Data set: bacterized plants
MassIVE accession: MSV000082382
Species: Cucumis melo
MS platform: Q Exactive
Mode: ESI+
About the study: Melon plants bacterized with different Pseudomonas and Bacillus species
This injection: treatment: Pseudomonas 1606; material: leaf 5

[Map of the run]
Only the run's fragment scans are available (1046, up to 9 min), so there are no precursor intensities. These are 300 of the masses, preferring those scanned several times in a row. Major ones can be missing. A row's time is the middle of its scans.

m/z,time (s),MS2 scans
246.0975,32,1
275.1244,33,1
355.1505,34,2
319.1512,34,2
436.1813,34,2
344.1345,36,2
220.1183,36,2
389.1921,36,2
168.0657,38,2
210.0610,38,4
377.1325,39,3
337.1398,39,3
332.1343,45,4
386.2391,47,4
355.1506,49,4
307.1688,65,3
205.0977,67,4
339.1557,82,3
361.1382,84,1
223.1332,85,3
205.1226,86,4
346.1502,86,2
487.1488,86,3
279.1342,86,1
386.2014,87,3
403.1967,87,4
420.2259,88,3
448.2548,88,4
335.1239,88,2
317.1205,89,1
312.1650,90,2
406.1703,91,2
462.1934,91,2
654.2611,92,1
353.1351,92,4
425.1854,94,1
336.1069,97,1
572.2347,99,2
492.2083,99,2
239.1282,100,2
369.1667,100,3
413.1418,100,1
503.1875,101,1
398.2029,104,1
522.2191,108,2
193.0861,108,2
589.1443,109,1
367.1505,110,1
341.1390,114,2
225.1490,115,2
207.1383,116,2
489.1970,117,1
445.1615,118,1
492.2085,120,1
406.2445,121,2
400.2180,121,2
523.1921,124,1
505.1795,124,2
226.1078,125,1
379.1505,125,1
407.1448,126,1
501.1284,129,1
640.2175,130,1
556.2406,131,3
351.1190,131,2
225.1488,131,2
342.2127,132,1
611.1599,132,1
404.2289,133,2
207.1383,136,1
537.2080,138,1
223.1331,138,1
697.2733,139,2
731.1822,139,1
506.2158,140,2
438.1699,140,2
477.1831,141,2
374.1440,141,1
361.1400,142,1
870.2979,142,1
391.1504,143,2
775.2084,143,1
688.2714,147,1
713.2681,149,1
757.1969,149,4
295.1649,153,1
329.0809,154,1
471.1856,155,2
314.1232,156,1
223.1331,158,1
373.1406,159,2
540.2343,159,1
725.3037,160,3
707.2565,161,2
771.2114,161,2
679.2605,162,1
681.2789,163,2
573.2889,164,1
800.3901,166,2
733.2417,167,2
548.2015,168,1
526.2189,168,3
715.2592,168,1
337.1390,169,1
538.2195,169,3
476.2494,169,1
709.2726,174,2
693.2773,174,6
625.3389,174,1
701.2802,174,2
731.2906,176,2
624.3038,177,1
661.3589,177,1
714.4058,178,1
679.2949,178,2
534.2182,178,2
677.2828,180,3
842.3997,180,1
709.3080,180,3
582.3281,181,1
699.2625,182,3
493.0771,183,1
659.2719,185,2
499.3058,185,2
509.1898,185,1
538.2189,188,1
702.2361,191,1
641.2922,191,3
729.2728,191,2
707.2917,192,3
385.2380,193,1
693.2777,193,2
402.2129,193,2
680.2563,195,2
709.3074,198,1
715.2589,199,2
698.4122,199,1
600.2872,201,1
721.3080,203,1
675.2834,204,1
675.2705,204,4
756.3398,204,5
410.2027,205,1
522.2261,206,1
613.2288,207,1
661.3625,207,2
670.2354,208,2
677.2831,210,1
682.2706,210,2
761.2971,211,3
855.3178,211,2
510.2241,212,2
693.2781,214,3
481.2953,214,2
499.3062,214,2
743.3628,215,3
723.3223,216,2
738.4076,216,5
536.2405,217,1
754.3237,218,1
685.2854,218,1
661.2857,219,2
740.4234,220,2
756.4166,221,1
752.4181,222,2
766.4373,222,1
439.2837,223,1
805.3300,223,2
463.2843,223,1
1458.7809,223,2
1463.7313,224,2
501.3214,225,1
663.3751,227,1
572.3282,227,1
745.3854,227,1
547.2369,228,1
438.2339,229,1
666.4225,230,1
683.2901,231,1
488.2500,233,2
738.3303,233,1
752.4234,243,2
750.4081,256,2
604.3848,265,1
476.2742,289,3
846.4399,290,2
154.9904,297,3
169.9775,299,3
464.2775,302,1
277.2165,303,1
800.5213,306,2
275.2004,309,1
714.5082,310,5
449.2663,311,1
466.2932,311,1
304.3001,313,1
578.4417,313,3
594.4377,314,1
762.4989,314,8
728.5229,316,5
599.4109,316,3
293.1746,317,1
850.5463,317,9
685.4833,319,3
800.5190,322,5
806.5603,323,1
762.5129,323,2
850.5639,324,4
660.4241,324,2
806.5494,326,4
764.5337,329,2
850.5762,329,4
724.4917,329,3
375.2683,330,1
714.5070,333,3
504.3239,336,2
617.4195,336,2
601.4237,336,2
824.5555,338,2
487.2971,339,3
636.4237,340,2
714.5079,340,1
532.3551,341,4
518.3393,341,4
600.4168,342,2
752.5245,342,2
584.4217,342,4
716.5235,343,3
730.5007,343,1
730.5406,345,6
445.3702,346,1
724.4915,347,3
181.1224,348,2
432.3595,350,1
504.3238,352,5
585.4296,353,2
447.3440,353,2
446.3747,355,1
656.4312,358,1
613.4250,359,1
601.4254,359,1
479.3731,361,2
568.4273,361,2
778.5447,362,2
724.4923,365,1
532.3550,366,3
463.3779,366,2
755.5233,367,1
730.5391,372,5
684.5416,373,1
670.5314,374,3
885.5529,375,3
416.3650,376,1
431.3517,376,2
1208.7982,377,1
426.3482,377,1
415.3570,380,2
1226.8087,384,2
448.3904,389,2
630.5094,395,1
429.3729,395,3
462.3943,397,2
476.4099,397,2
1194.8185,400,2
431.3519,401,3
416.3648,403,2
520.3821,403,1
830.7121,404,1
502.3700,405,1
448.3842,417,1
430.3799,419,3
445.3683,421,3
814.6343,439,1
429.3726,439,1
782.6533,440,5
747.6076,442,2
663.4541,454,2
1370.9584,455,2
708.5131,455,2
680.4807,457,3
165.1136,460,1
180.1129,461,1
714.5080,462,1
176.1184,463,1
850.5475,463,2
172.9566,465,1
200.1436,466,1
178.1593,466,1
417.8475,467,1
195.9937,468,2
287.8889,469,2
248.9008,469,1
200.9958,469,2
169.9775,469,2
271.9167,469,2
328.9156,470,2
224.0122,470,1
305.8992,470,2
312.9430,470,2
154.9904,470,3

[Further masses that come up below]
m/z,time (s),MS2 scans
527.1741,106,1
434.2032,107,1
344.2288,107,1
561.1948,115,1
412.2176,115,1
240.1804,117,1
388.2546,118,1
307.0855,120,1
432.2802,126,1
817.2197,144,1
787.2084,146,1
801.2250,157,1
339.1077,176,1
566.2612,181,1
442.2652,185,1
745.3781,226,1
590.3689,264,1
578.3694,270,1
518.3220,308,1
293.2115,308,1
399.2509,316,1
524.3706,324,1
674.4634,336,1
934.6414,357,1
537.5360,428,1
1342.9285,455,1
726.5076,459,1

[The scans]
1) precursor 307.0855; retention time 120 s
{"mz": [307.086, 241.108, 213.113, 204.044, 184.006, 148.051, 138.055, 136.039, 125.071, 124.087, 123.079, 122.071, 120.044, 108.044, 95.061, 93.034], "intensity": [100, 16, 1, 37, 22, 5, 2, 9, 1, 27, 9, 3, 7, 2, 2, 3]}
[M+H]+ of C13H14N4O3S, probably Cc1cc(C)nc(NS(=O)(=O)c2ccc(NC=O)cc2)n1. Likely class: Benzene and substituted derivatives.
Structure candidates for C13H14N4O3S [M+H]+, most likely first: 73% Cc1cc(C)nc(NS(=O)(=O)c2ccc(NC=O)cc2)n1 | 27% not listed
Annotated peaks: 93.034 C6H5O+ | 95.061 C5H7N2+ | 108.044 C6H6NO+ | 120.044 C7H6NO+ (*c1ccc(NC=O)cc1) | 122.071 C6H8N3+ (*Nc1nc(C)cc(C)n1) | 123.079 C6H9N3+• | 124.087 C6H10N3+ (*Nc1nc(C)cc(C)n1) | 136.039 C7H6NO2+ | 138.055 C7H8NO2+ | 148.051 C7H6N3O+ | 184.006 C7H6NO3S+ (*S(=O)(=O)c1ccc(NC=O)cc1) | 204.044 C6H10N3O3S+ | 241.108 C13H13N4O+ | 307.086 C13H15N4O3S+ precursor

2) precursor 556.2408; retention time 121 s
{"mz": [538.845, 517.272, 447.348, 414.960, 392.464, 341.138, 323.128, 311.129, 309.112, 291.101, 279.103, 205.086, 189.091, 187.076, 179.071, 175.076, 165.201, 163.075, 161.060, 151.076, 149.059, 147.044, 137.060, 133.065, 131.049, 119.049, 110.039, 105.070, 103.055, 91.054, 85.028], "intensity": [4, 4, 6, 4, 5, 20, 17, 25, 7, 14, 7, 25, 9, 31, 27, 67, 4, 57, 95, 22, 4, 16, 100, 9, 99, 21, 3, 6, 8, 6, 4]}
Tentatively COc1cc(C(OC2OC(CO)C(O)C(O)C2O)C(CO)Oc2ccc(C=CCO)cc2OC)ccc1O or a related isomer (C26H34O12, [M+NH4]+).
Annotated peaks: 85.028 C4H5O2+ | 91.054 C7H7+ | 103.055 C8H7+ | 105.070 C8H9+ | 119.049 C8H7O+ | 131.049 C9H7O+ | 133.065 C9H9O+ | 137.060 C8H9O2+ | 147.044 C9H7O2+ | 149.059 C9H9O2+ | 151.076 C9H11O2+ | 161.060 C10H9O2+ | 163.075 C10H11O2+ | 175.076 C11H11O2+ | 179.071 C10H11O3+ | 187.076 C12H11O2+ | 189.091 C12H13O2+ | 205.086 C12H13O3+ | 279.103 C18H15O3+ | 291.101 C19H15O3+

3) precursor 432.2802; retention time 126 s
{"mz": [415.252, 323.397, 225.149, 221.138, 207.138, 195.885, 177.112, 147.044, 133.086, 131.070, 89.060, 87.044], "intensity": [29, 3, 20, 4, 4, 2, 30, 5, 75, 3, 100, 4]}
[M+NH4]+ of C18H38O10, probably Nonaethylene glycol, OCCOCCOCCOCCOCCOCCOCCOCCOCCO. Likely class: Organooxygen compounds.
Structure candidates for C18H38O10 [M+NH4]+, most likely first: 87% Nonaethylene glycol, OCCOCCOCCOCCOCCOCCOCCOCCOCCO | 13% not listed
Annotated peaks: 89.060 C4H9O2+ (*CCOCCO) | 133.086 C6H13O3+ (*CCOCCOCCO) | 147.044 C9H7O2+ | 177.112 C8H17O4+ (*CCOCCOCCOCCO) | 221.138 C10H21O5+ (*CCOCCOCCOCCOCCO) | 225.149 C13H21O3+

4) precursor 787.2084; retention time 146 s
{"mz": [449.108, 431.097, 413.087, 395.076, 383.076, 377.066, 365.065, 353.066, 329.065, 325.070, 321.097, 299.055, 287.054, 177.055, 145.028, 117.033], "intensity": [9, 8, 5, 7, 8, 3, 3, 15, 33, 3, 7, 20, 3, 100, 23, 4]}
COc1cc(C=CC(=O)OCC2OC(OC3C(c4c(O)cc5oc(-c6ccc(O)c(O)c6)cc(=O)c5c4O)OC(CO)C(O)C3O)C(O)C(O)C2O)ccc1O or a close isomer (C37H38O19, [M+H]+). Likely class: Flavonoids.
Structure candidates for C37H38O19 [M+H]+, most likely first: 19% COc1cc(C=CC(=O)OCC2OC(OC3C(c4c(O)cc5oc(-c6ccc(O)c(O)c6)cc(=O)c5c4O)OC(CO)C(O)C3O)C(O)C(O)C2O)ccc1O | 8% 7-O-(6-feruoylglucosyl)isoorientin, COc1cc(C=CC(=O)OCC2OC(Oc3cc4oc(-c5ccc(O)c(O)c5)cc(=O)c4c(O)c3C3OC(CO)C(O)C(O)C3O)C(O)C(O)C2O)ccc1O | 73% not listed
Annotated peaks: 145.028 C9H5O2+ | 177.055 C10H9O3+ | 299.055 C16H11O6+ | 321.097 C16H17O7+ | 329.065 C17H13O7+ | 353.066 C19H13O7+ | 383.076 C20H15O8+ | 395.076 C21H15O8+ | 413.087 C21H17O9+ | 431.097 C21H19O10+ | 449.108 C21H21O11+

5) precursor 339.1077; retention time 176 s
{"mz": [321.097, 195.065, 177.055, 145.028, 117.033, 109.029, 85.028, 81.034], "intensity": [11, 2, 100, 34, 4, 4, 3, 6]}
Tentatively HY-N2723, COc1cc(C=CC(=O)OCC2OC(O)C(O)C(O)C2O)ccc1O or a related isomer (C16H20O9, [M+H-H2O]+). Likely class: Cinnamic acids and derivatives.
Structure candidates for C16H20O9 [M+H-H2O]+, most likely first: 19% HY-N2723, COc1cc(C=CC(=O)OCC2OC(O)C(O)C(O)C2O)ccc1O | 14% Feruloyl Hexoside, COc1cc(C=CC(=O)OC2OC(CO)C(O)C(O)C2O)ccc1O | 67% not listed
Annotated peaks: 81.034 C5H5O+ | 145.028 C9H5O2+ | 177.055 C10H9O3+ | 321.097 C16H17O7+

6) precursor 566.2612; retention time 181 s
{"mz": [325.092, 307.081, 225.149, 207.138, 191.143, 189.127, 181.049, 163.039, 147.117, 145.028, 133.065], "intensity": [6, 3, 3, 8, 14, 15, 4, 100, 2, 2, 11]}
Tentatively CC(=O)C=CC1=C(C)C(O)C(OC2OC(COC(=O)C=Cc3ccc(O)c(O)c3)C(O)C(O)C2O)CC1(C)C or a related isomer (C28H36O11, [M+NH4]+).
Structure candidates for C28H36O11 [M+NH4]+, most likely first: 27% CC(=O)C=CC1=C(C)C(O)C(OC2OC(COC(=O)C=Cc3ccc(O)c(O)c3)C(O)C(O)C2O)CC1(C)C | 25% CC1=CC(=O)CC(C)(C)C1(O)C=CC(C)OC1OC(COC(=O)C=Cc2ccc(O)c(O)c2)C(O)C(O)C1O | 48% not listed
Annotated peaks: 133.065 C9H9O+ | 163.039 C9H7O3+ | 189.127 C13H17O+ | 191.143 C13H19O+ | 207.138 C13H19O2+ | 325.092 C15H17O8+

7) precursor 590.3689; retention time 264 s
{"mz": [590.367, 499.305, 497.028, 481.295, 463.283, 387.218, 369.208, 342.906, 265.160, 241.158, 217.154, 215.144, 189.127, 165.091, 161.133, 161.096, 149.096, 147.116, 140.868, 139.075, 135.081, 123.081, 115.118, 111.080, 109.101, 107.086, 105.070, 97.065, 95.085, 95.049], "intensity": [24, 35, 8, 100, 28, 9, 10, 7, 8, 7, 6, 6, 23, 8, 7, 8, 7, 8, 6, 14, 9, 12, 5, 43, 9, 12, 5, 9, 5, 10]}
[M+NH4]+ of C33H48O8; best candidate, uncertain: CCC(=O)OC(C)(C)C=CC(=O)C(C)(O)C1C(O)CC2(C)C3CC=C4C(CC(O)C(=O)C4(C)C)C3(C)C(=O)CC12C. Likely class: Steroids and steroid derivatives.
Structure candidates for C33H48O8 [M+NH4]+, most likely first: 59% CCC(=O)OC(C)(C)C=CC(=O)C(C)(O)C1C(O)CC2(C)C3CC=C4C(CC(O)C(=O)C4(C)C)C3(C)C(=O)CC12C | 41% not listed
Annotated peaks: 95.049 C6H7O+ | 95.085 C7H11+ | 97.065 C6H9O+ | 105.070 C8H9+ | 107.086 C8H11+ | 109.101 C8H13+ | 111.080 C7H11O+ | 123.081 C8H11O+ | 135.081 C9H11O+ | 139.075 C8H11O2+ | 147.116 C11H15+ | 149.096 C10H13O+ | 161.096 C11H13O+ | 161.133 C12H17+ | 165.091 C10H13O2+ | 189.127 C13H17O+ | 215.144 C15H19O+ | 265.160 C19H21O+ | 463.283 C30H39O4+ | 481.295 C30H41O5+ | 499.305 C30H43O6+ | 590.367 C33H52NO8+ precursor

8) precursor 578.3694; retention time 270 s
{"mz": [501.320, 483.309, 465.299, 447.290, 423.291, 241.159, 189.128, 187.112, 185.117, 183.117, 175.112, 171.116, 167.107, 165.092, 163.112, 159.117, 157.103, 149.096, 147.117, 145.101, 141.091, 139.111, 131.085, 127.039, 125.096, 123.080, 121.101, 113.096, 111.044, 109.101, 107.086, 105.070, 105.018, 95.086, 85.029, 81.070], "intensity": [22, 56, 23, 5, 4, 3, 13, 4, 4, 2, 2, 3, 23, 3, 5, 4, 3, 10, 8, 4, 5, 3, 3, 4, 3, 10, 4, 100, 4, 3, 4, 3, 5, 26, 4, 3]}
[M+NH4]+ of C32H48O8. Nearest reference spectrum Dihydrocucurbitacin b, C12(C)CC(O)C(C(C)(O)C(=O)CCC(C)(C)OC(C)=O)C1(C)CC(=O)C1(C)C3CC(O)C(=O)C(C)(C)C3=CCC12; the fit is partial, so an isomer is as likely. (Steroids and steroid derivatives).
Annotated peaks: 81.070 C6H9+ | 95.086 C7H11+ | 105.070 C8H9+ | 107.086 C8H11+ | 109.101 C8H13+ | 111.044 C6H7O2+ | 113.096 C7H13O+ | 121.101 C9H13+ | 123.080 C8H11O+ | 131.085 C10H11+ | 139.111 C9H15O+ | 141.091 C8H13O2+ | 145.101 C11H13+ | 147.117 C11H15+ | 149.096 C10H13O+ | 159.117 C12H15+ | 163.112 C11H15O+ | 167.107 C10H15O2+ | 175.112 C12H15O+ | 183.117 C14H15+ | 185.117 C10H17O3+ | 187.112 C13H15O+ | 189.128 C13H17O+ | 447.290 C30H39O3+ | 465.299 C30H41O4+ | 483.309 C30H43O5+ | 501.320 C30H45O6+

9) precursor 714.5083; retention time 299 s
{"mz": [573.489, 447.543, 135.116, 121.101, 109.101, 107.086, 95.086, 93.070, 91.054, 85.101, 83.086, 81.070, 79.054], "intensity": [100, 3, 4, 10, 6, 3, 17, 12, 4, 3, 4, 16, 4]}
[M+H]+ of PE 34:3, C39H72NO8P (rule-based lipid annotation).
Annotated peaks: 81.070 C6H9+ | 83.086 C6H11+ | 93.070 C7H9+ | 95.086 C7H11+ | 109.101 C8H13+ | 121.101 C9H13+ | 573.489 C37H65O4+

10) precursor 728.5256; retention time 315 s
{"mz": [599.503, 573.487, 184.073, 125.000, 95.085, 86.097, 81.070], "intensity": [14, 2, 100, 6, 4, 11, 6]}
PC 32:3, C40H74NO8P, [M+H]+; phosphatidylcholine by its class-specific fragments. Sum composition; the individual chains are not resolved.
Annotated peaks: 81.070 C6H9+ | 86.097 C5H12N+ | 95.085 C7H11+ | 125.000 C2H6O4P+ | 184.073 C5H15NO4P+ | 599.503 C39H67O4+

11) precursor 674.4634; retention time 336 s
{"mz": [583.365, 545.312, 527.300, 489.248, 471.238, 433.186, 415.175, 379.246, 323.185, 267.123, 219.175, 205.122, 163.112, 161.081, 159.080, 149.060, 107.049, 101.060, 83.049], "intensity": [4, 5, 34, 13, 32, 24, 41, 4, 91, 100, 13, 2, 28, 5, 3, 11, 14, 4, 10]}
[M+NH4]+ of C39H60O8, probably CC(C)(C)c1cc(CCC(=O)OCC(CO)(CO)COC(=O)CCc2cc(C(C)(C)C)c(O)c(C(C)(C)C)c2)cc(C(C)(C)C)c1O. Likely class: Benzene and substituted derivatives.
Structure candidates for C39H60O8 [M+NH4]+, most likely first: 77% CC(C)(C)c1cc(CCC(=O)OCC(CO)(CO)COC(=O)CCc2cc(C(C)(C)C)c(O)c(C(C)(C)C)c2)cc(C(C)(C)C)c1O | 23% not listed
Annotated peaks: 83.049 C5H7O+ | 107.049 C7H7O+ hydroxybenzyl | 149.060 C9H9O2+ | 161.081 C7H13O4+ | 163.112 C11H15O+ | 219.175 C15H23O+ (*Cc1cc(C(C)(C)C)c(O)c(C(C)(C)C)c1) | 267.123 C14H19O5+ | 323.185 C18H27O5+ | 433.186 C23H29O8+ | 489.248 C27H37O8+ | 545.312 C31H45O8+

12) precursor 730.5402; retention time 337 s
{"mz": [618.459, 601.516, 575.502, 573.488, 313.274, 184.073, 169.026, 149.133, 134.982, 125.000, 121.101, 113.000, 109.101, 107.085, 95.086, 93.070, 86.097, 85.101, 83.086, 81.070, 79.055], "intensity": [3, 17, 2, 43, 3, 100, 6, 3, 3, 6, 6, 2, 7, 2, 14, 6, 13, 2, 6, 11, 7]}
PC 32:2, C40H76NO8P, [M+H]+; phosphatidylcholine by its class-specific fragments.
Annotated peaks: 79.055 C6H7+ | 81.070 C6H9+ | 83.086 C6H11+ | 86.097 C5H12N+ | 93.070 C7H9+ | 95.086 C7H11+ | 109.101 C8H13+ | 121.101 C9H13+ | 125.000 C2H6O4P+ | 169.026 C4H10O5P+ | 184.073 C5H15NO4P+ | 573.488 C37H65O4+

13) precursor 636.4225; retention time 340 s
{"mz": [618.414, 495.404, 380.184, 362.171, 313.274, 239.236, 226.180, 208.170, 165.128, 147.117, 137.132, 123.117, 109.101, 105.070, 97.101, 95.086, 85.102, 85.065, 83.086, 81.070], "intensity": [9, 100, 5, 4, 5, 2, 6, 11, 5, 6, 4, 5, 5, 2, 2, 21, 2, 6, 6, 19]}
Tentatively the lipid PE 27:1;O (C32H62NO9P, [M+H]+).
Annotated peaks: 81.070 C6H9+ | 83.086 C6H11+ | 85.065 C5H9O+ | 95.086 C7H11+ | 109.101 C8H13+ | 123.117 C9H15+ | 137.132 C10H17+ | 147.117 C11H15+ | 165.128 C11H17O+ | 208.170 C13H22NO+ | 226.180 C13H24NO2+ | 313.274 C19H37O3+ | 380.184 C16H31NO7P+ | 495.404 C30H55O5+ | 618.414 C32H61NO8P+

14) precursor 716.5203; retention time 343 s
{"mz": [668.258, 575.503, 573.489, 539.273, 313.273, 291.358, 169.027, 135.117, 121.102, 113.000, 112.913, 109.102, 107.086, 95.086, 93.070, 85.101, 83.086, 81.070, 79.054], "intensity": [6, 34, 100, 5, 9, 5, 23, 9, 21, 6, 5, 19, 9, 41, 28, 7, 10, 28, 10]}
Level 3: PE 34:2 | C39H74NO8P | [M+H]+. Sum composition; the individual chains are not resolved.
Annotated peaks: 79.054 C6H7+ | 81.070 C6H9+ | 83.086 C6H11+ | 85.101 C6H13+ | 93.070 C7H9+ | 95.086 C7H11+ | 107.086 C8H11+ | 109.102 C8H13+ | 113.000 CH6O4P+ | 121.102 C9H13+ | 135.117 C10H15+ | 169.027 C4H10O5P+ | 313.273 C19H37O3+ | 573.489 C37H65O4+ | 575.503 C37H67O4+

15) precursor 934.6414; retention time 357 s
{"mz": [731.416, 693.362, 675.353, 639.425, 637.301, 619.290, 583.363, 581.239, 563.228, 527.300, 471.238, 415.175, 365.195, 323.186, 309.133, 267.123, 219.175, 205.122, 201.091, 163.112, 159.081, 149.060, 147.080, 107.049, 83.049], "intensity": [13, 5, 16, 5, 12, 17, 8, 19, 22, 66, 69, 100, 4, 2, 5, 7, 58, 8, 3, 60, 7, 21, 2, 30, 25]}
[M+NH4]+ of C56H84O10, probably CC(C)(C)c1cc(CCC(=O)OCC(CO)(COC(=O)CCc2cc(C(C)(C)C)c(O)c(C(C)(C)C)c2)COC(=O)CCc2cc(C(C)(C)C)c(O)c(C(C)(C)C)c2)cc(C(C)(C)C)c1O. Likely class: Benzene and substituted derivatives.
Structure candidates for C56H84O10 [M+NH4]+, most likely first: 75% CC(C)(C)c1cc(CCC(=O)OCC(CO)(COC(=O)CCc2cc(C(C)(C)C)c(O)c(C(C)(C)C)c2)COC(=O)CCc2cc(C(C)(C)C)c(O)c(C(C)(C)C)c2)cc(C(C)(C)C)c1O | 25% not listed
Annotated peaks: 83.049 C5H7O+ | 107.049 C7H7O+ hydroxybenzyl | 149.060 C9H9O2+ | 159.081 C11H11O+ | 163.112 C11H15O+ | 205.122 C13H17O2+ | 219.175 C15H23O+ (*Cc1cc(C(C)(C)C)c(O)c(C(C)(C)C)c1) | 267.123 C14H19O5+ | 309.133 C16H21O6+ | 365.195 C20H29O6+ | 415.175 C23H27O7+ | 471.238 C27H35O7+ | 527.300 C31H43O7+ | 581.239 C32H37O10+ | 583.363 C35H51O7+ | 637.301 C36H45O10+ | 639.425 C39H59O7+ | 693.362 C40H53O10+

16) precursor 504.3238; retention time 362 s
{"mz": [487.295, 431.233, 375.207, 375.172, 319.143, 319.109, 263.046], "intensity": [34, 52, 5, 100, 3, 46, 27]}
[M+NH4]+ of C29H43O4P; best candidate, uncertain: CC(C)(C)c1cc2c(c(C(C)(C)C)c1)OP(=O)(O)Oc1c(cc(C(C)(C)C)cc1C(C)(C)C)C2.
Structure candidates for C29H43O4P [M+NH4]+, most likely first: 63% CC(C)(C)c1cc2c(c(C(C)(C)C)c1)OP(=O)(O)Oc1c(cc(C(C)(C)C)cc1C(C)(C)C)C2 | 37% not listed
Annotated peaks: 263.046 C13H12O4P+ | 319.109 C17H20O4P+ | 375.172 C21H28O4P+ | 375.207 C22H32O3P+ | 431.233 C25H36O4P+

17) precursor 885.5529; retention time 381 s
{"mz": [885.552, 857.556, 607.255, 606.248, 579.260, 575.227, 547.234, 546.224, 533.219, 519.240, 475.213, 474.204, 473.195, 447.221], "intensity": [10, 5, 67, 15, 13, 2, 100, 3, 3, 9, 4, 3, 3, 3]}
Tentatively Pheophytin-b, C=Cc1c(C)c2cc3nc(c4c5[nH]c(cc6nc(cc1[nH]2)C(C=O)=C6CC)c(C)c5C(=O)C4C(=O)OC)C(CCC(=O)OCC=C(C)CCCC(C)CCCC(C)CCCC(C)C)C3C or a related isomer (C55H72N4O6, [M+H]+). Likely class: Tetrapyrroles and derivatives.
Annotated peaks: 519.240 C32H31N4O3+ | 547.234 C33H31N4O4+ | 579.260 C34H35N4O5+ | 606.248 C35H34N4O6+• | 607.255 C35H35N4O6+ | 857.556 C54H73N4O5+ | 885.552 C55H73N4O6+ precursor

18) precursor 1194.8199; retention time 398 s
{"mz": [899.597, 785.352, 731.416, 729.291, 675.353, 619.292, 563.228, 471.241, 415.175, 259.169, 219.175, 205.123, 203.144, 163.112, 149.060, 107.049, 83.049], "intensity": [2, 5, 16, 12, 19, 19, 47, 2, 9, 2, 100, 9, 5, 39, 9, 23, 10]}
[M+NH4]+ of C73H108O12, probably Antioxidant 1010, CC(C)(C)c1cc(CCC(=O)OCC(COC(=O)CCc2cc(C(C)(C)C)c(O)c(C(C)(C)C)c2)(COC(=O)CCc2cc(C(C)(C)C)c(O)c(C(C)(C)C)c2)COC(=O)CCc2cc(C(C)(C)C)c(O)c(C(C)(C)C)c2)cc(C(C)(C)C)c1O.
Structure candidates for C73H108O12 [M+NH4]+, most likely first: 85% Antioxidant 1010, CC(C)(C)c1cc(CCC(=O)OCC(COC(=O)CCc2cc(C(C)(C)C)c(O)c(C(C)(C)C)c2)(COC(=O)CCc2cc(C(C)(C)C)c(O)c(C(C)(C)C)c2)COC(=O)CCc2cc(C(C)(C)C)c(O)c(C(C)(C)C)c2)cc(C(C)(C)C)c1O | 15% not listed
Annotated peaks: 83.049 C5H7O+ | 107.049 C7H7O+ hydroxybenzyl | 149.060 C9H9O2+ | 163.112 C11H15O+ | 203.144 C14H19O+ | 205.123 C13H17O2+ | 219.175 C15H23O+ (*Cc1cc(C(C)(C)C)c(O)c(C(C)(C)C)c1) | 415.175 C23H27O7+ | 675.353 C40H51O9+ | 729.291 C41H45O12+ | 731.416 C44H59O9+ | 785.352 C45H53O12+

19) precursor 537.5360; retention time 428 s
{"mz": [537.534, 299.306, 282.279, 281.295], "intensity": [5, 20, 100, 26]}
[M+H]+ of C34H68N2O2; probably N-[2-(hexadecanoylamino)ethyl]hexadecanamide, CCCCCCCCCCCCCCCC(=O)NCCNC(=O)CCCCCCCCCCCCCCC or a near isomer. Likely class: Fatty Acyls.
Annotated peaks: 281.295 C18H37N2+ | 282.279 C18H36NO+ | 299.306 C18H39N2O+ | 537.534 C34H69N2O2+ precursor

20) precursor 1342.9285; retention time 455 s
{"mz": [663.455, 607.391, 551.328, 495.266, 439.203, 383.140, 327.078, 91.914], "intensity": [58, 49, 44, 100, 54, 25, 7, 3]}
[2M+NH4]+ of C42H63O4P; best candidate, uncertain: Tris(2,4-di-tert-butylphenyl)phosphate, CC(C)(C)c1ccc(OP(=O)(Oc2ccc(C(C)(C)C)cc2C(C)(C)C)Oc2ccc(C(C)(C)C)cc2C(C)(C)C)c(C(C)(C)C)c1. This ion alone may not settle the call.
Annotated peaks: 327.078 C18H16O4P+ | 383.140 C22H24O4P+ | 439.203 C26H32O4P+ | 495.266 C30H40O4P+

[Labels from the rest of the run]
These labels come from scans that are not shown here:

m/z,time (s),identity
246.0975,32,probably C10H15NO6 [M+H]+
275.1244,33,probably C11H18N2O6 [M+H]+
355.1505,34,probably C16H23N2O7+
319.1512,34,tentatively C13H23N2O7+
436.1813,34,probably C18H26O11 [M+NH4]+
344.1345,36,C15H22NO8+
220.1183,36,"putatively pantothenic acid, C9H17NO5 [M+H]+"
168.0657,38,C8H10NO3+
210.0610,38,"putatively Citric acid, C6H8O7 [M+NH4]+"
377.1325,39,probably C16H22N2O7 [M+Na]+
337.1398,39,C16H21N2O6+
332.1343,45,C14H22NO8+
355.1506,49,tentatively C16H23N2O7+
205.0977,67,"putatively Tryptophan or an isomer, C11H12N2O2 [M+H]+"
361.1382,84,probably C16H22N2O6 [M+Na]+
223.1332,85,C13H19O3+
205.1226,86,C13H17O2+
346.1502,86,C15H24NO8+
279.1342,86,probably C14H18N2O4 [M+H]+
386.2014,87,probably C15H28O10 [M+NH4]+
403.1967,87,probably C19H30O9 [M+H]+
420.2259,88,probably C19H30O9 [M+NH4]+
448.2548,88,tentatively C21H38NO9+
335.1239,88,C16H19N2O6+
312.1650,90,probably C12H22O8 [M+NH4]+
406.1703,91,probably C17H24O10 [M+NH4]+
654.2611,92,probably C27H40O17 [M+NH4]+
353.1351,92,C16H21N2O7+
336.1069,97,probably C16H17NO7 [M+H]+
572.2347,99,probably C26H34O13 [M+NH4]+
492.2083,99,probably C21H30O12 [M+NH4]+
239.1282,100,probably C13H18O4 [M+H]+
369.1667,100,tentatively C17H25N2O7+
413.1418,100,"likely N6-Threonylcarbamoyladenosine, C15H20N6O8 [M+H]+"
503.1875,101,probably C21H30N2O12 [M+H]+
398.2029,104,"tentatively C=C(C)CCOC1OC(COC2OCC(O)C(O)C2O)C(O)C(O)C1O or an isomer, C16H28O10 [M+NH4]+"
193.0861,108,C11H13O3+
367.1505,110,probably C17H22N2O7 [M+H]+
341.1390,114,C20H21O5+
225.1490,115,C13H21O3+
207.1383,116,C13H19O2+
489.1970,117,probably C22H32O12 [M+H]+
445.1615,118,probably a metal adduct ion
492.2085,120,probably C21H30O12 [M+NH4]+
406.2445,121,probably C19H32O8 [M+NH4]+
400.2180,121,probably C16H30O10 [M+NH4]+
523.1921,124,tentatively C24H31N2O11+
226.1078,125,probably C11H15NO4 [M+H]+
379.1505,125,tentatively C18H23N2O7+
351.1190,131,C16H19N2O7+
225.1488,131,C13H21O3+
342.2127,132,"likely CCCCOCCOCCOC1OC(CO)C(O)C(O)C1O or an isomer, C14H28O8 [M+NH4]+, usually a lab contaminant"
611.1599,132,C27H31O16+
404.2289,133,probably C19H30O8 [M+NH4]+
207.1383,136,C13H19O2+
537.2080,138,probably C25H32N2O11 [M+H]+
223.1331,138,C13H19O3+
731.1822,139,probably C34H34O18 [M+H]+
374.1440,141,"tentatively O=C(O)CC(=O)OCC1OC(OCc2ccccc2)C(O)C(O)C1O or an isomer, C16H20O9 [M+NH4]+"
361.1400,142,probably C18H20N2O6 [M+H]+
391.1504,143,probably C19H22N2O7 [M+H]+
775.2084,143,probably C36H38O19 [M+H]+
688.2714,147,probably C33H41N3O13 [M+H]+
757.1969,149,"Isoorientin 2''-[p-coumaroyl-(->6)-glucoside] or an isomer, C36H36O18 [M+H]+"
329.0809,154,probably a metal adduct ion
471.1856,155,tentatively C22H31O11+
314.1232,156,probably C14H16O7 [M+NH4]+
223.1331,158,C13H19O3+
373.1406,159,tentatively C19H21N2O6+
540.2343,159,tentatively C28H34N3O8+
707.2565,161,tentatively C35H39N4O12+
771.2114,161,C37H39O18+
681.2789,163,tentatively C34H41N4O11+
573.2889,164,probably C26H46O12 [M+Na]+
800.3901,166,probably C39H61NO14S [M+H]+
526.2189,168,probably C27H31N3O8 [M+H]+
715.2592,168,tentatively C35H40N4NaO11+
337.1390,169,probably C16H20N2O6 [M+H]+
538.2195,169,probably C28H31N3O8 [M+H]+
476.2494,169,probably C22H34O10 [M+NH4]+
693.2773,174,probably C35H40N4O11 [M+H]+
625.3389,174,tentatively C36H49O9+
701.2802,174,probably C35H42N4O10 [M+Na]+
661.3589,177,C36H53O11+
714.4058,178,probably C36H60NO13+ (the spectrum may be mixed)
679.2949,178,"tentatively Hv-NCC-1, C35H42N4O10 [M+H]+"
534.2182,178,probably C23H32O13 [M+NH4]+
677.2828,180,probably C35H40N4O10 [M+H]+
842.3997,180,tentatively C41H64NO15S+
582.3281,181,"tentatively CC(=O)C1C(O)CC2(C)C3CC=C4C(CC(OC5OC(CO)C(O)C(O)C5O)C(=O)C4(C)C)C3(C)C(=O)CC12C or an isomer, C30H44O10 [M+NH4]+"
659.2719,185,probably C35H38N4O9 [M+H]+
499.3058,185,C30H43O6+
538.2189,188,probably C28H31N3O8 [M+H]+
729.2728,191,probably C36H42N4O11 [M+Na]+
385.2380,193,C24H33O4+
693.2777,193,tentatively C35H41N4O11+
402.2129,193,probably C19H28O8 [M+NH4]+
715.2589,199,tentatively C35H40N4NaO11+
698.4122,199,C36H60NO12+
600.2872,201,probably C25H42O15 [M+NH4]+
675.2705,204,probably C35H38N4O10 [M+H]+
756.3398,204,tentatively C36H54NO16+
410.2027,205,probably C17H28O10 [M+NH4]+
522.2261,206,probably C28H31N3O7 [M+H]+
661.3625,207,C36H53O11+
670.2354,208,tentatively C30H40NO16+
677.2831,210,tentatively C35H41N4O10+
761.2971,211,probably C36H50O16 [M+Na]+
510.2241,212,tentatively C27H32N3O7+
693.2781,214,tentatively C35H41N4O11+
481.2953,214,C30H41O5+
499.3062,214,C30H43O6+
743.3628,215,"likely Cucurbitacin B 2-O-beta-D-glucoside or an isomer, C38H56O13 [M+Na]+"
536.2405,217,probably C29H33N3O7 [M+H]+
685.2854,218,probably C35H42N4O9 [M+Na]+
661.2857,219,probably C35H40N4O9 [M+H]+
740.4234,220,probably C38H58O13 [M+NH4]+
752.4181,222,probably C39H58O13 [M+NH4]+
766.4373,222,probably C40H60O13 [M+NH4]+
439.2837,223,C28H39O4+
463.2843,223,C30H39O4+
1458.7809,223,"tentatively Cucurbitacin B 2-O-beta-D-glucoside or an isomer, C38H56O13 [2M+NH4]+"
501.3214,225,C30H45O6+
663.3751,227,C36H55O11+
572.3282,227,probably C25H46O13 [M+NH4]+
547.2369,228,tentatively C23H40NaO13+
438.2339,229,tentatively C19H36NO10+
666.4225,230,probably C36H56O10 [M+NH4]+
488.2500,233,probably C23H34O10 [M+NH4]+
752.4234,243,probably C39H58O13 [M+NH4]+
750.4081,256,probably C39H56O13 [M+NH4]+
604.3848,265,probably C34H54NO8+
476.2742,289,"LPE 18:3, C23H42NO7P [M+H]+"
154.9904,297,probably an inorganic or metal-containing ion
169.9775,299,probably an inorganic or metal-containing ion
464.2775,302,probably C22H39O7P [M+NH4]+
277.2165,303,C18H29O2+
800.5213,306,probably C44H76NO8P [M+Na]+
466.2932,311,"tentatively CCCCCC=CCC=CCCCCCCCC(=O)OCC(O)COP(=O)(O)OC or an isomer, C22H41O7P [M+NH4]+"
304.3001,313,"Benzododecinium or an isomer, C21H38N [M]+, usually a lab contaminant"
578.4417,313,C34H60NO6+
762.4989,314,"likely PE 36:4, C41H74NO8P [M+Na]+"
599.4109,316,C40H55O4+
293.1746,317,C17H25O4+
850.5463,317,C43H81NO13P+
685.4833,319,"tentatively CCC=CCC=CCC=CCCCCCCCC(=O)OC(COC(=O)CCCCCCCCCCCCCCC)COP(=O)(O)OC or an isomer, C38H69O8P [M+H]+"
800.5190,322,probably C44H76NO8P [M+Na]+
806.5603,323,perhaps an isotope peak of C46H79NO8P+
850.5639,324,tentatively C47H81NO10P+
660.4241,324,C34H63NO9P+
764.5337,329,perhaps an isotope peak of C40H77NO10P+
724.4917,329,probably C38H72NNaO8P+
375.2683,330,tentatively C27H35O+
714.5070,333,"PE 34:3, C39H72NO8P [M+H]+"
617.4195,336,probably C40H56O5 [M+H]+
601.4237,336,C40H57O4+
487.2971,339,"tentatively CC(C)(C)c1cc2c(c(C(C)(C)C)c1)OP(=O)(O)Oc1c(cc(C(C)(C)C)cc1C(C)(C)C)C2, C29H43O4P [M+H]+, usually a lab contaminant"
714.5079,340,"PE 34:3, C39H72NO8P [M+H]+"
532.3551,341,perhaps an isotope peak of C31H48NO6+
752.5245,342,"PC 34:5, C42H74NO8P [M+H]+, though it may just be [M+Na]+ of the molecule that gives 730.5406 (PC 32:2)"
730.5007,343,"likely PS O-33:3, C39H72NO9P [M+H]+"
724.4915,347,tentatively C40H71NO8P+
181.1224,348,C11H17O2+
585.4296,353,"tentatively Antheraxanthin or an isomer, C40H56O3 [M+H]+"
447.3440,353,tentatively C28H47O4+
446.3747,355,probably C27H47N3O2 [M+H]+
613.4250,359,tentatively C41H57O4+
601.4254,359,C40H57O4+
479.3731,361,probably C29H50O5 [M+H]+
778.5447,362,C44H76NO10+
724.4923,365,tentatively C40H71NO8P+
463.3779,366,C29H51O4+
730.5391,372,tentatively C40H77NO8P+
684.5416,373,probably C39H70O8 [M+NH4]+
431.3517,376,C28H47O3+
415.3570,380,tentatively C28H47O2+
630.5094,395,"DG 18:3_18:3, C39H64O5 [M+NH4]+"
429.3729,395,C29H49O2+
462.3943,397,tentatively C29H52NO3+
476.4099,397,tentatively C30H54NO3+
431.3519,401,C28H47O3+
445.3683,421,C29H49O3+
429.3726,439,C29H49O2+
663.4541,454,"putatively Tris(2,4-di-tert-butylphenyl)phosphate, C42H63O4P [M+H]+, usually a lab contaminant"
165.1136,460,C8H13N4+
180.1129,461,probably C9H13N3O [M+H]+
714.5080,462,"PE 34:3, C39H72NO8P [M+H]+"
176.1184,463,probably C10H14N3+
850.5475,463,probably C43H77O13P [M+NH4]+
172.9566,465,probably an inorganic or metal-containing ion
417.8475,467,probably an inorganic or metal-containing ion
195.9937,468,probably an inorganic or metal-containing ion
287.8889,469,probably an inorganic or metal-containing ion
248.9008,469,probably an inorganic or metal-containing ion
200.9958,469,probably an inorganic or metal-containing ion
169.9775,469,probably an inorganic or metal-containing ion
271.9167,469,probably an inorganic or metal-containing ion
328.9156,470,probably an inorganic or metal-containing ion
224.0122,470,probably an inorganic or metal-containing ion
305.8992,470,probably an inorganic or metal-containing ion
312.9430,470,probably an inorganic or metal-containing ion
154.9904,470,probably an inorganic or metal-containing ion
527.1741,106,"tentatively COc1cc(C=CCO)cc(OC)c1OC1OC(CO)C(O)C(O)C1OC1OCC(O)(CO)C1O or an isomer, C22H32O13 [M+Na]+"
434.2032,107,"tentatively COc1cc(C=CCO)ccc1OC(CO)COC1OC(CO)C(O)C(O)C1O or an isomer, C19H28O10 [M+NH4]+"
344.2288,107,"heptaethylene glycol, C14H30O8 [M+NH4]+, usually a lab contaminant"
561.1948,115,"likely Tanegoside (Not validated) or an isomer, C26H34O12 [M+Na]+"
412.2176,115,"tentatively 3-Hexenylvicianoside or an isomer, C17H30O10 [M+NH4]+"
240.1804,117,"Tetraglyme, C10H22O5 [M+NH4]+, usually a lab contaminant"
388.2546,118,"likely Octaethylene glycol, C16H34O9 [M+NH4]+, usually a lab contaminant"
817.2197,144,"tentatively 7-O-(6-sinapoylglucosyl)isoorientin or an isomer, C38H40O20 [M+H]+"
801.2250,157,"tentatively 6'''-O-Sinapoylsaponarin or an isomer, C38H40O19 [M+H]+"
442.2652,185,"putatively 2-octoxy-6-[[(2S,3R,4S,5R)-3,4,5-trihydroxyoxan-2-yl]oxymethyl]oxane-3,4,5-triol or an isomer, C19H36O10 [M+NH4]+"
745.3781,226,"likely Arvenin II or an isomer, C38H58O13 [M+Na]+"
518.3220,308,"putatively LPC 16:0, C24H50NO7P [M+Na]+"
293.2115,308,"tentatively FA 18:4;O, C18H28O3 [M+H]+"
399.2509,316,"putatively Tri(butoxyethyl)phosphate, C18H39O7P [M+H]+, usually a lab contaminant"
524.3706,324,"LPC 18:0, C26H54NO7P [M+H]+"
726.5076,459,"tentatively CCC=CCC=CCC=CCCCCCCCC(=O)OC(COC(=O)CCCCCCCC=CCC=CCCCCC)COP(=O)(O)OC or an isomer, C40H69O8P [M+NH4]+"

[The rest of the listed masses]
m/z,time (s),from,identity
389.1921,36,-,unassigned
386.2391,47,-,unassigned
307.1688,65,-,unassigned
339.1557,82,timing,probably [M+H]+ of the molecule that gives 361.1382 (C16H22N2O6)
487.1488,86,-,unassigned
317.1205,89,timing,probably [M+Na]+ of the molecule that gives 312.1650 (C12H22O8)
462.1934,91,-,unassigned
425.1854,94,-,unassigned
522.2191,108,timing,probably [M+NH4]+ of the molecule that gives 527.1741 (C22H32O13)
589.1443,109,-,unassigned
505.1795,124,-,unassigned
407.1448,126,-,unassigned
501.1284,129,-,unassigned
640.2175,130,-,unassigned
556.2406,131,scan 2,"tentatively COc1cc(C(OC2OC(CO)C(O)C(O)C2O)C(CO)Oc2ccc(C=CCO)cc2OC)ccc1O or an isomer, C26H34O12 [M+NH4]+"
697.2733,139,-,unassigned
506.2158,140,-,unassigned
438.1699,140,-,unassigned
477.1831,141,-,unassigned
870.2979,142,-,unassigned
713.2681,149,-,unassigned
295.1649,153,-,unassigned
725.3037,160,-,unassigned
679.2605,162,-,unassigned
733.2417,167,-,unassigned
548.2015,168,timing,probably [M+Na]+ of the molecule that gives 526.2189 (C27H31N3O8)
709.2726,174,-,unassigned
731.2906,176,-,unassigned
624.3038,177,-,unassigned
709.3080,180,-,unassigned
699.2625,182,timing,probably [M+Na]+ of the molecule that gives 677.2828 (C35H40N4O10)
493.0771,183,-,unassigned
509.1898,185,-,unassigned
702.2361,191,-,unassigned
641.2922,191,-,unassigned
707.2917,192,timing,probably [M+H]+ of the molecule that gives 729.2728 (C36H42N4O11)
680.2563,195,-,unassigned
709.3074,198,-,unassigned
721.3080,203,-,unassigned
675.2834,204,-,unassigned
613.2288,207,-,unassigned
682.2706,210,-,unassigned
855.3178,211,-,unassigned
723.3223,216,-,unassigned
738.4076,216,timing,probably [M+NH4]+ of the molecule that gives 743.3628 (likely Cucurbitacin B 2-O-beta-D-glucoside or an isomer)
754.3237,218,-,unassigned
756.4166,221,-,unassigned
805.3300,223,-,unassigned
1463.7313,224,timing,probably [2M+Na]+ of the molecule that gives 1458.7809 (tentatively Cucurbitacin B 2-O-beta-D-glucoside or an isomer)
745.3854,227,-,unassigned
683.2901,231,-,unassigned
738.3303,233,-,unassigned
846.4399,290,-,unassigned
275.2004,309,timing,probably [M+H-H2O]+ of the molecule that gives 293.2115 (tentatively FA 18:4;O)
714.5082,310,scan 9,"PE 34:3, C39H72NO8P [M+H]+"
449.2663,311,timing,probably [M+H]+ of the molecule that gives 466.2932 (tentatively CCCCCC=CCC=CCCCCCCCC(=O)OCC(O)COP(=O)(O)OC or an isomer)
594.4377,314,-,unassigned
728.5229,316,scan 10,"PC 32:3, C40H74NO8P [M+H]+"
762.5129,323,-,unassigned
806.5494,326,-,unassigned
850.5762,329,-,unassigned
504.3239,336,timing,"probably [M+NH4]+ of the molecule that gives 487.2971 (C29H43O4P), usually a lab contaminant"
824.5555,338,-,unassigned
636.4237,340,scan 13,"tentatively PE 27:1;O, C32H62NO9P [M+H]+"
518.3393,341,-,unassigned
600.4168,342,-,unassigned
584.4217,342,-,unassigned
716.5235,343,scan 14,"PE 34:2, C39H74NO8P [M+H]+"
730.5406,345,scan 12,"PC 32:2, C40H76NO8P [M+H]+"
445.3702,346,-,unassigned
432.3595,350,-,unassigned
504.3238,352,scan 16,"tentatively CC(C)(C)c1cc2c(c(C(C)(C)C)c1)OP(=O)(O)Oc1c(cc(C(C)(C)C)cc1C(C)(C)C)C2, C29H43O4P [M+NH4]+, usually a lab contaminant"
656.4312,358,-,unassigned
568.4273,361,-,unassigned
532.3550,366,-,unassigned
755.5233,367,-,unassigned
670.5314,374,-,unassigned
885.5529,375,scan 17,"tentatively Pheophytin-b or an isomer, C55H72N4O6 [M+H]+"
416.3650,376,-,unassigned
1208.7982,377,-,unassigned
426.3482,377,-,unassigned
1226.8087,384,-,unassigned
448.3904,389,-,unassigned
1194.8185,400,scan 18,"likely Antioxidant 1010, C73H108O12 [M+NH4]+, usually a lab contaminant"
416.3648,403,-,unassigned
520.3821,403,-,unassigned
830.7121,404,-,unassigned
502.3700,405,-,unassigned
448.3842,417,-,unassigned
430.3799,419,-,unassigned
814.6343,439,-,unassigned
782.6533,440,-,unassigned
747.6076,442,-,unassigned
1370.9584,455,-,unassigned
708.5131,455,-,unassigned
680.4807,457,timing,"probably [M+NH4]+ of the molecule that gives 663.4541 (putatively Tris(2,4-di-tert-butylphenyl)phosphate), usually a lab contaminant"
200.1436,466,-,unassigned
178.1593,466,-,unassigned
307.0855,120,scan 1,"likely Cc1cc(C)nc(NS(=O)(=O)c2ccc(NC=O)cc2)n1, C13H14N4O3S [M+H]+"
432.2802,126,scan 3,"likely Nonaethylene glycol, C18H38O10 [M+NH4]+, usually a lab contaminant"
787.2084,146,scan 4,"COc1cc(C=CC(=O)OCC2OC(OC3C(c4c(O)cc5oc(-c6ccc(O)c(O)c6)cc(=O)c5c4O)OC(CO)C(O)C3O)C(O)C(O)C2O)ccc1O or an isomer, C37H38O19 [M+H]+"
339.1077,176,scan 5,"tentatively HY-N2723 or an isomer, C16H20O9 [M+H-H2O]+"
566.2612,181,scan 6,"tentatively CC(=O)C=CC1=C(C)C(O)C(OC2OC(COC(=O)C=Cc3ccc(O)c(O)c3)C(O)C(O)C2O)CC1(C)C or an isomer, C28H36O11 [M+NH4]+"
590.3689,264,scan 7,"tentatively CCC(=O)OC(C)(C)C=CC(=O)C(C)(O)C1C(O)CC2(C)C3CC=C4C(CC(O)C(=O)C4(C)C)C3(C)C(=O)CC12C, C33H48O8 [M+NH4]+"
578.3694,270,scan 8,"tentatively Dihydrocucurbitacin b or an isomer, C32H48O8 [M+NH4]+"
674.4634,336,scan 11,"likely CC(C)(C)c1cc(CCC(=O)OCC(CO)(CO)COC(=O)CCc2cc(C(C)(C)C)c(O)c(C(C)(C)C)c2)cc(C(C)(C)C)c1O, C39H60O8 [M+NH4]+, usually a lab contaminant"
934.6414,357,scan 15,"likely CC(C)(C)c1cc(CCC(=O)OCC(CO)(COC(=O)CCc2cc(C(C)(C)C)c(O)c(C(C)(C)C)c2)COC(=O)CCc2cc(C(C)(C)C)c(O)c(C(C)(C)C)c2)cc(C(C)(C)C)c1O, C56H84O10 [M+NH4]+, usually a lab contaminant"
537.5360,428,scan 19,"likely N-[2-(hexadecanoylamino)ethyl]hexadecanamide or an isomer, C34H68N2O2 [M+H]+, usually a lab contaminant"
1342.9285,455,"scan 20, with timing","probably [2M+NH4]+ of the molecule that gives 663.4541 (putatively Tris(2,4-di-tert-butylphenyl)phosphate), usually a lab contaminant"

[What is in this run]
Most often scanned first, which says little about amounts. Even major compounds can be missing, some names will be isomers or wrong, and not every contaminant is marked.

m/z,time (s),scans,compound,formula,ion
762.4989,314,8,likely PE 36:4,C41H74NO8P,[M+Na]+
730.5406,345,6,PC 32:2,C40H76NO8P,[M+H]+
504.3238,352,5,"tentatively CC(C)(C)c1cc2c(c(C(C)(C)C)c1)OP(=O)(O)Oc1c(cc(C(C)(C)C)cc1C(C)(C)C)C2, usually a lab contaminant",C29H43O4P,[M+NH4]+
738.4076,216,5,likely Cucurbitacin B 2-O-beta-D-glucoside or an isomer,C38H56O13,probably [M+NH4]+
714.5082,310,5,PE 34:3,C39H72NO8P,[M+H]+
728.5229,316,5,PC 32:3,C40H74NO8P,[M+H]+
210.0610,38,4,putatively Citric acid,C6H8O7,[M+NH4]+
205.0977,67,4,putatively Tryptophan or an isomer,C11H12N2O2,[M+H]+
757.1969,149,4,Isoorientin 2''-[p-coumaroyl-(->6)-glucoside] or an isomer,C36H36O18,[M+H]+
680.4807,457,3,"putatively Tris(2,4-di-tert-butylphenyl)phosphate, usually a lab contaminant",C42H63O4P,probably [M+NH4]+
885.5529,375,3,tentatively Pheophytin-b or an isomer,C55H72N4O6,[M+H]+
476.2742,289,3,LPE 18:3,C23H42NO7P,[M+H]+
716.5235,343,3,PE 34:2,C39H74NO8P,[M+H]+
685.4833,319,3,tentatively CCC=CCC=CCC=CCCCCCCCC(=O)OC(COC(=O)CCCCCCCCCCCCCCC)COP(=O)(O)OC or an isomer,C38H69O8P,[M+H]+
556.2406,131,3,tentatively COc1cc(C(OC2OC(CO)C(O)C(O)C2O)C(CO)Oc2ccc(C=CCO)cc2OC)ccc1O or an isomer,C26H34O12,[M+NH4]+
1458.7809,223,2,tentatively Cucurbitacin B 2-O-beta-D-glucoside or an isomer,C38H56O13,[2M+NH4]+
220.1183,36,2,putatively pantothenic acid,C9H17NO5,[M+H]+
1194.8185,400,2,"likely Antioxidant 1010, usually a lab contaminant",C73H108O12,[M+NH4]+
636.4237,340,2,tentatively PE 27:1;O,C32H62NO9P,[M+H]+
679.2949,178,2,tentatively Hv-NCC-1,C35H42N4O10,[M+H]+
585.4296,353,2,tentatively Antheraxanthin or an isomer,C40H56O3,[M+H]+
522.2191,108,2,tentatively COc1cc(C=CCO)cc(OC)c1OC1OC(CO)C(O)C(O)C1OC1OCC(O)(CO)C1O or an isomer,C22H32O13,probably [M+NH4]+
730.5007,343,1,likely PS O-33:3,C39H72NO9P,[M+H]+
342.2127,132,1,"likely CCCCOCCOCCOC1OC(CO)C(O)C(O)C1O or an isomer, usually a lab contaminant",C14H28O8,[M+NH4]+
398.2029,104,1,tentatively C=C(C)CCOC1OC(COC2OCC(O)C(O)C2O)C(O)C(O)C1O or an isomer,C16H28O10,[M+NH4]+
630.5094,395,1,DG 18:3_18:3,C39H64O5,[M+NH4]+
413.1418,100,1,likely N6-Threonylcarbamoyladenosine,C15H20N6O8,[M+H]+
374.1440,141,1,tentatively O=C(O)CC(=O)OCC1OC(OCc2ccccc2)C(O)C(O)C1O or an isomer,C16H20O9,[M+NH4]+
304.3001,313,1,"Benzododecinium or an isomer, usually a lab contaminant",C21H38N,[M]+
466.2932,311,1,tentatively CCCCCC=CCC=CCCCCCCCC(=O)OCC(O)COP(=O)(O)OC or an isomer,C22H41O7P,[M+NH4]+
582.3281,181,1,tentatively CC(=O)C1C(O)CC2(C)C3CC=C4C(CC(OC5OC(CO)C(O)C(O)C5O)C(=O)C4(C)C)C3(C)C(=O)CC12C or an isomer,C30H44O10,[M+NH4]+
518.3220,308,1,putatively LPC 16:0,C24H50NO7P,[M+Na]+
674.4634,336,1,"likely CC(C)(C)c1cc(CCC(=O)OCC(CO)(CO)COC(=O)CCc2cc(C(C)(C)C)c(O)c(C(C)(C)C)c2)cc(C(C)(C)C)c1O, usually a lab contaminant",C39H60O8,[M+NH4]+
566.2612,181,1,tentatively CC(=O)C=CC1=C(C)C(O)C(OC2OC(COC(=O)C=Cc3ccc(O)c(O)c3)C(O)C(O)C2O)CC1(C)C or an isomer,C28H36O11,[M+NH4]+
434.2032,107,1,tentatively COc1cc(C=CCO)ccc1OC(CO)COC1OC(CO)C(O)C(O)C1O or an isomer,C19H28O10,[M+NH4]+
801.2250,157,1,tentatively 6'''-O-Sinapoylsaponarin or an isomer,C38H40O19,[M+H]+
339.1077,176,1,tentatively HY-N2723 or an isomer,C16H20O9,[M+H-H2O]+
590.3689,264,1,tentatively CCC(=O)OC(C)(C)C=CC(=O)C(C)(O)C1C(O)CC2(C)C3CC=C4C(CC(O)C(=O)C4(C)C)C3(C)C(=O)CC12C,C33H48O8,[M+NH4]+
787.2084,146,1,COc1cc(C=CC(=O)OCC2OC(OC3C(c4c(O)cc5oc(-c6ccc(O)c(O)c6)cc(=O)c5c4O)OC(CO)C(O)C3O)C(O)C(O)C2O)ccc1O or an isomer,C37H38O19,[M+H]+
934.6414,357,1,"likely CC(C)(C)c1cc(CCC(=O)OCC(CO)(COC(=O)CCc2cc(C(C)(C)C)c(O)c(C(C)(C)C)c2)COC(=O)CCc2cc(C(C)(C)C)c(O)c(C(C)(C)C)c2)cc(C(C)(C)C)c1O, usually a lab contaminant",C56H84O10,[M+NH4]+
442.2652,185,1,"putatively 2-octoxy-6-[[(2S,3R,4S,5R)-3,4,5-trihydroxyoxan-2-yl]oxymethyl]oxane-3,4,5-triol or an isomer",C19H36O10,[M+NH4]+
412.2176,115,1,tentatively 3-Hexenylvicianoside or an isomer,C17H30O10,[M+NH4]+
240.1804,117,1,"Tetraglyme, usually a lab contaminant",C10H22O5,[M+NH4]+
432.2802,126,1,"likely Nonaethylene glycol, usually a lab contaminant",C18H38O10,[M+NH4]+
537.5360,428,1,"likely N-[2-(hexadecanoylamino)ethyl]hexadecanamide or an isomer, usually a lab contaminant",C34H68N2O2,[M+H]+
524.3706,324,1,LPC 18:0,C26H54NO7P,[M+H]+
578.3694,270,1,tentatively Dihydrocucurbitacin b or an isomer,C32H48O8,[M+NH4]+
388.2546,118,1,"likely Octaethylene glycol, usually a lab contaminant",C16H34O9,[M+NH4]+
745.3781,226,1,likely Arvenin II or an isomer,C38H58O13,[M+Na]+
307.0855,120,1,likely Cc1cc(C)nc(NS(=O)(=O)c2ccc(NC=O)cc2)n1,C13H14N4O3S,[M+H]+
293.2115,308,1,tentatively FA 18:4;O,C18H28O3,[M+H]+
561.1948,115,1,likely Tanegoside (Not validated) or an isomer,C26H34O12,[M+Na]+
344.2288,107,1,"heptaethylene glycol, usually a lab contaminant",C14H30O8,[M+NH4]+
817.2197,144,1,tentatively 7-O-(6-sinapoylglucosyl)isoorientin or an isomer,C38H40O20,[M+H]+
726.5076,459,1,tentatively CCC=CCC=CCC=CCCCCCCCC(=O)OC(COC(=O)CCCCCCCC=CCC=CCCCCC)COP(=O)(O)OC or an isomer,C40H69O8P,[M+NH4]+
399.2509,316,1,"putatively Tri(butoxyethyl)phosphate, usually a lab contaminant",C18H39O7P,[M+H]+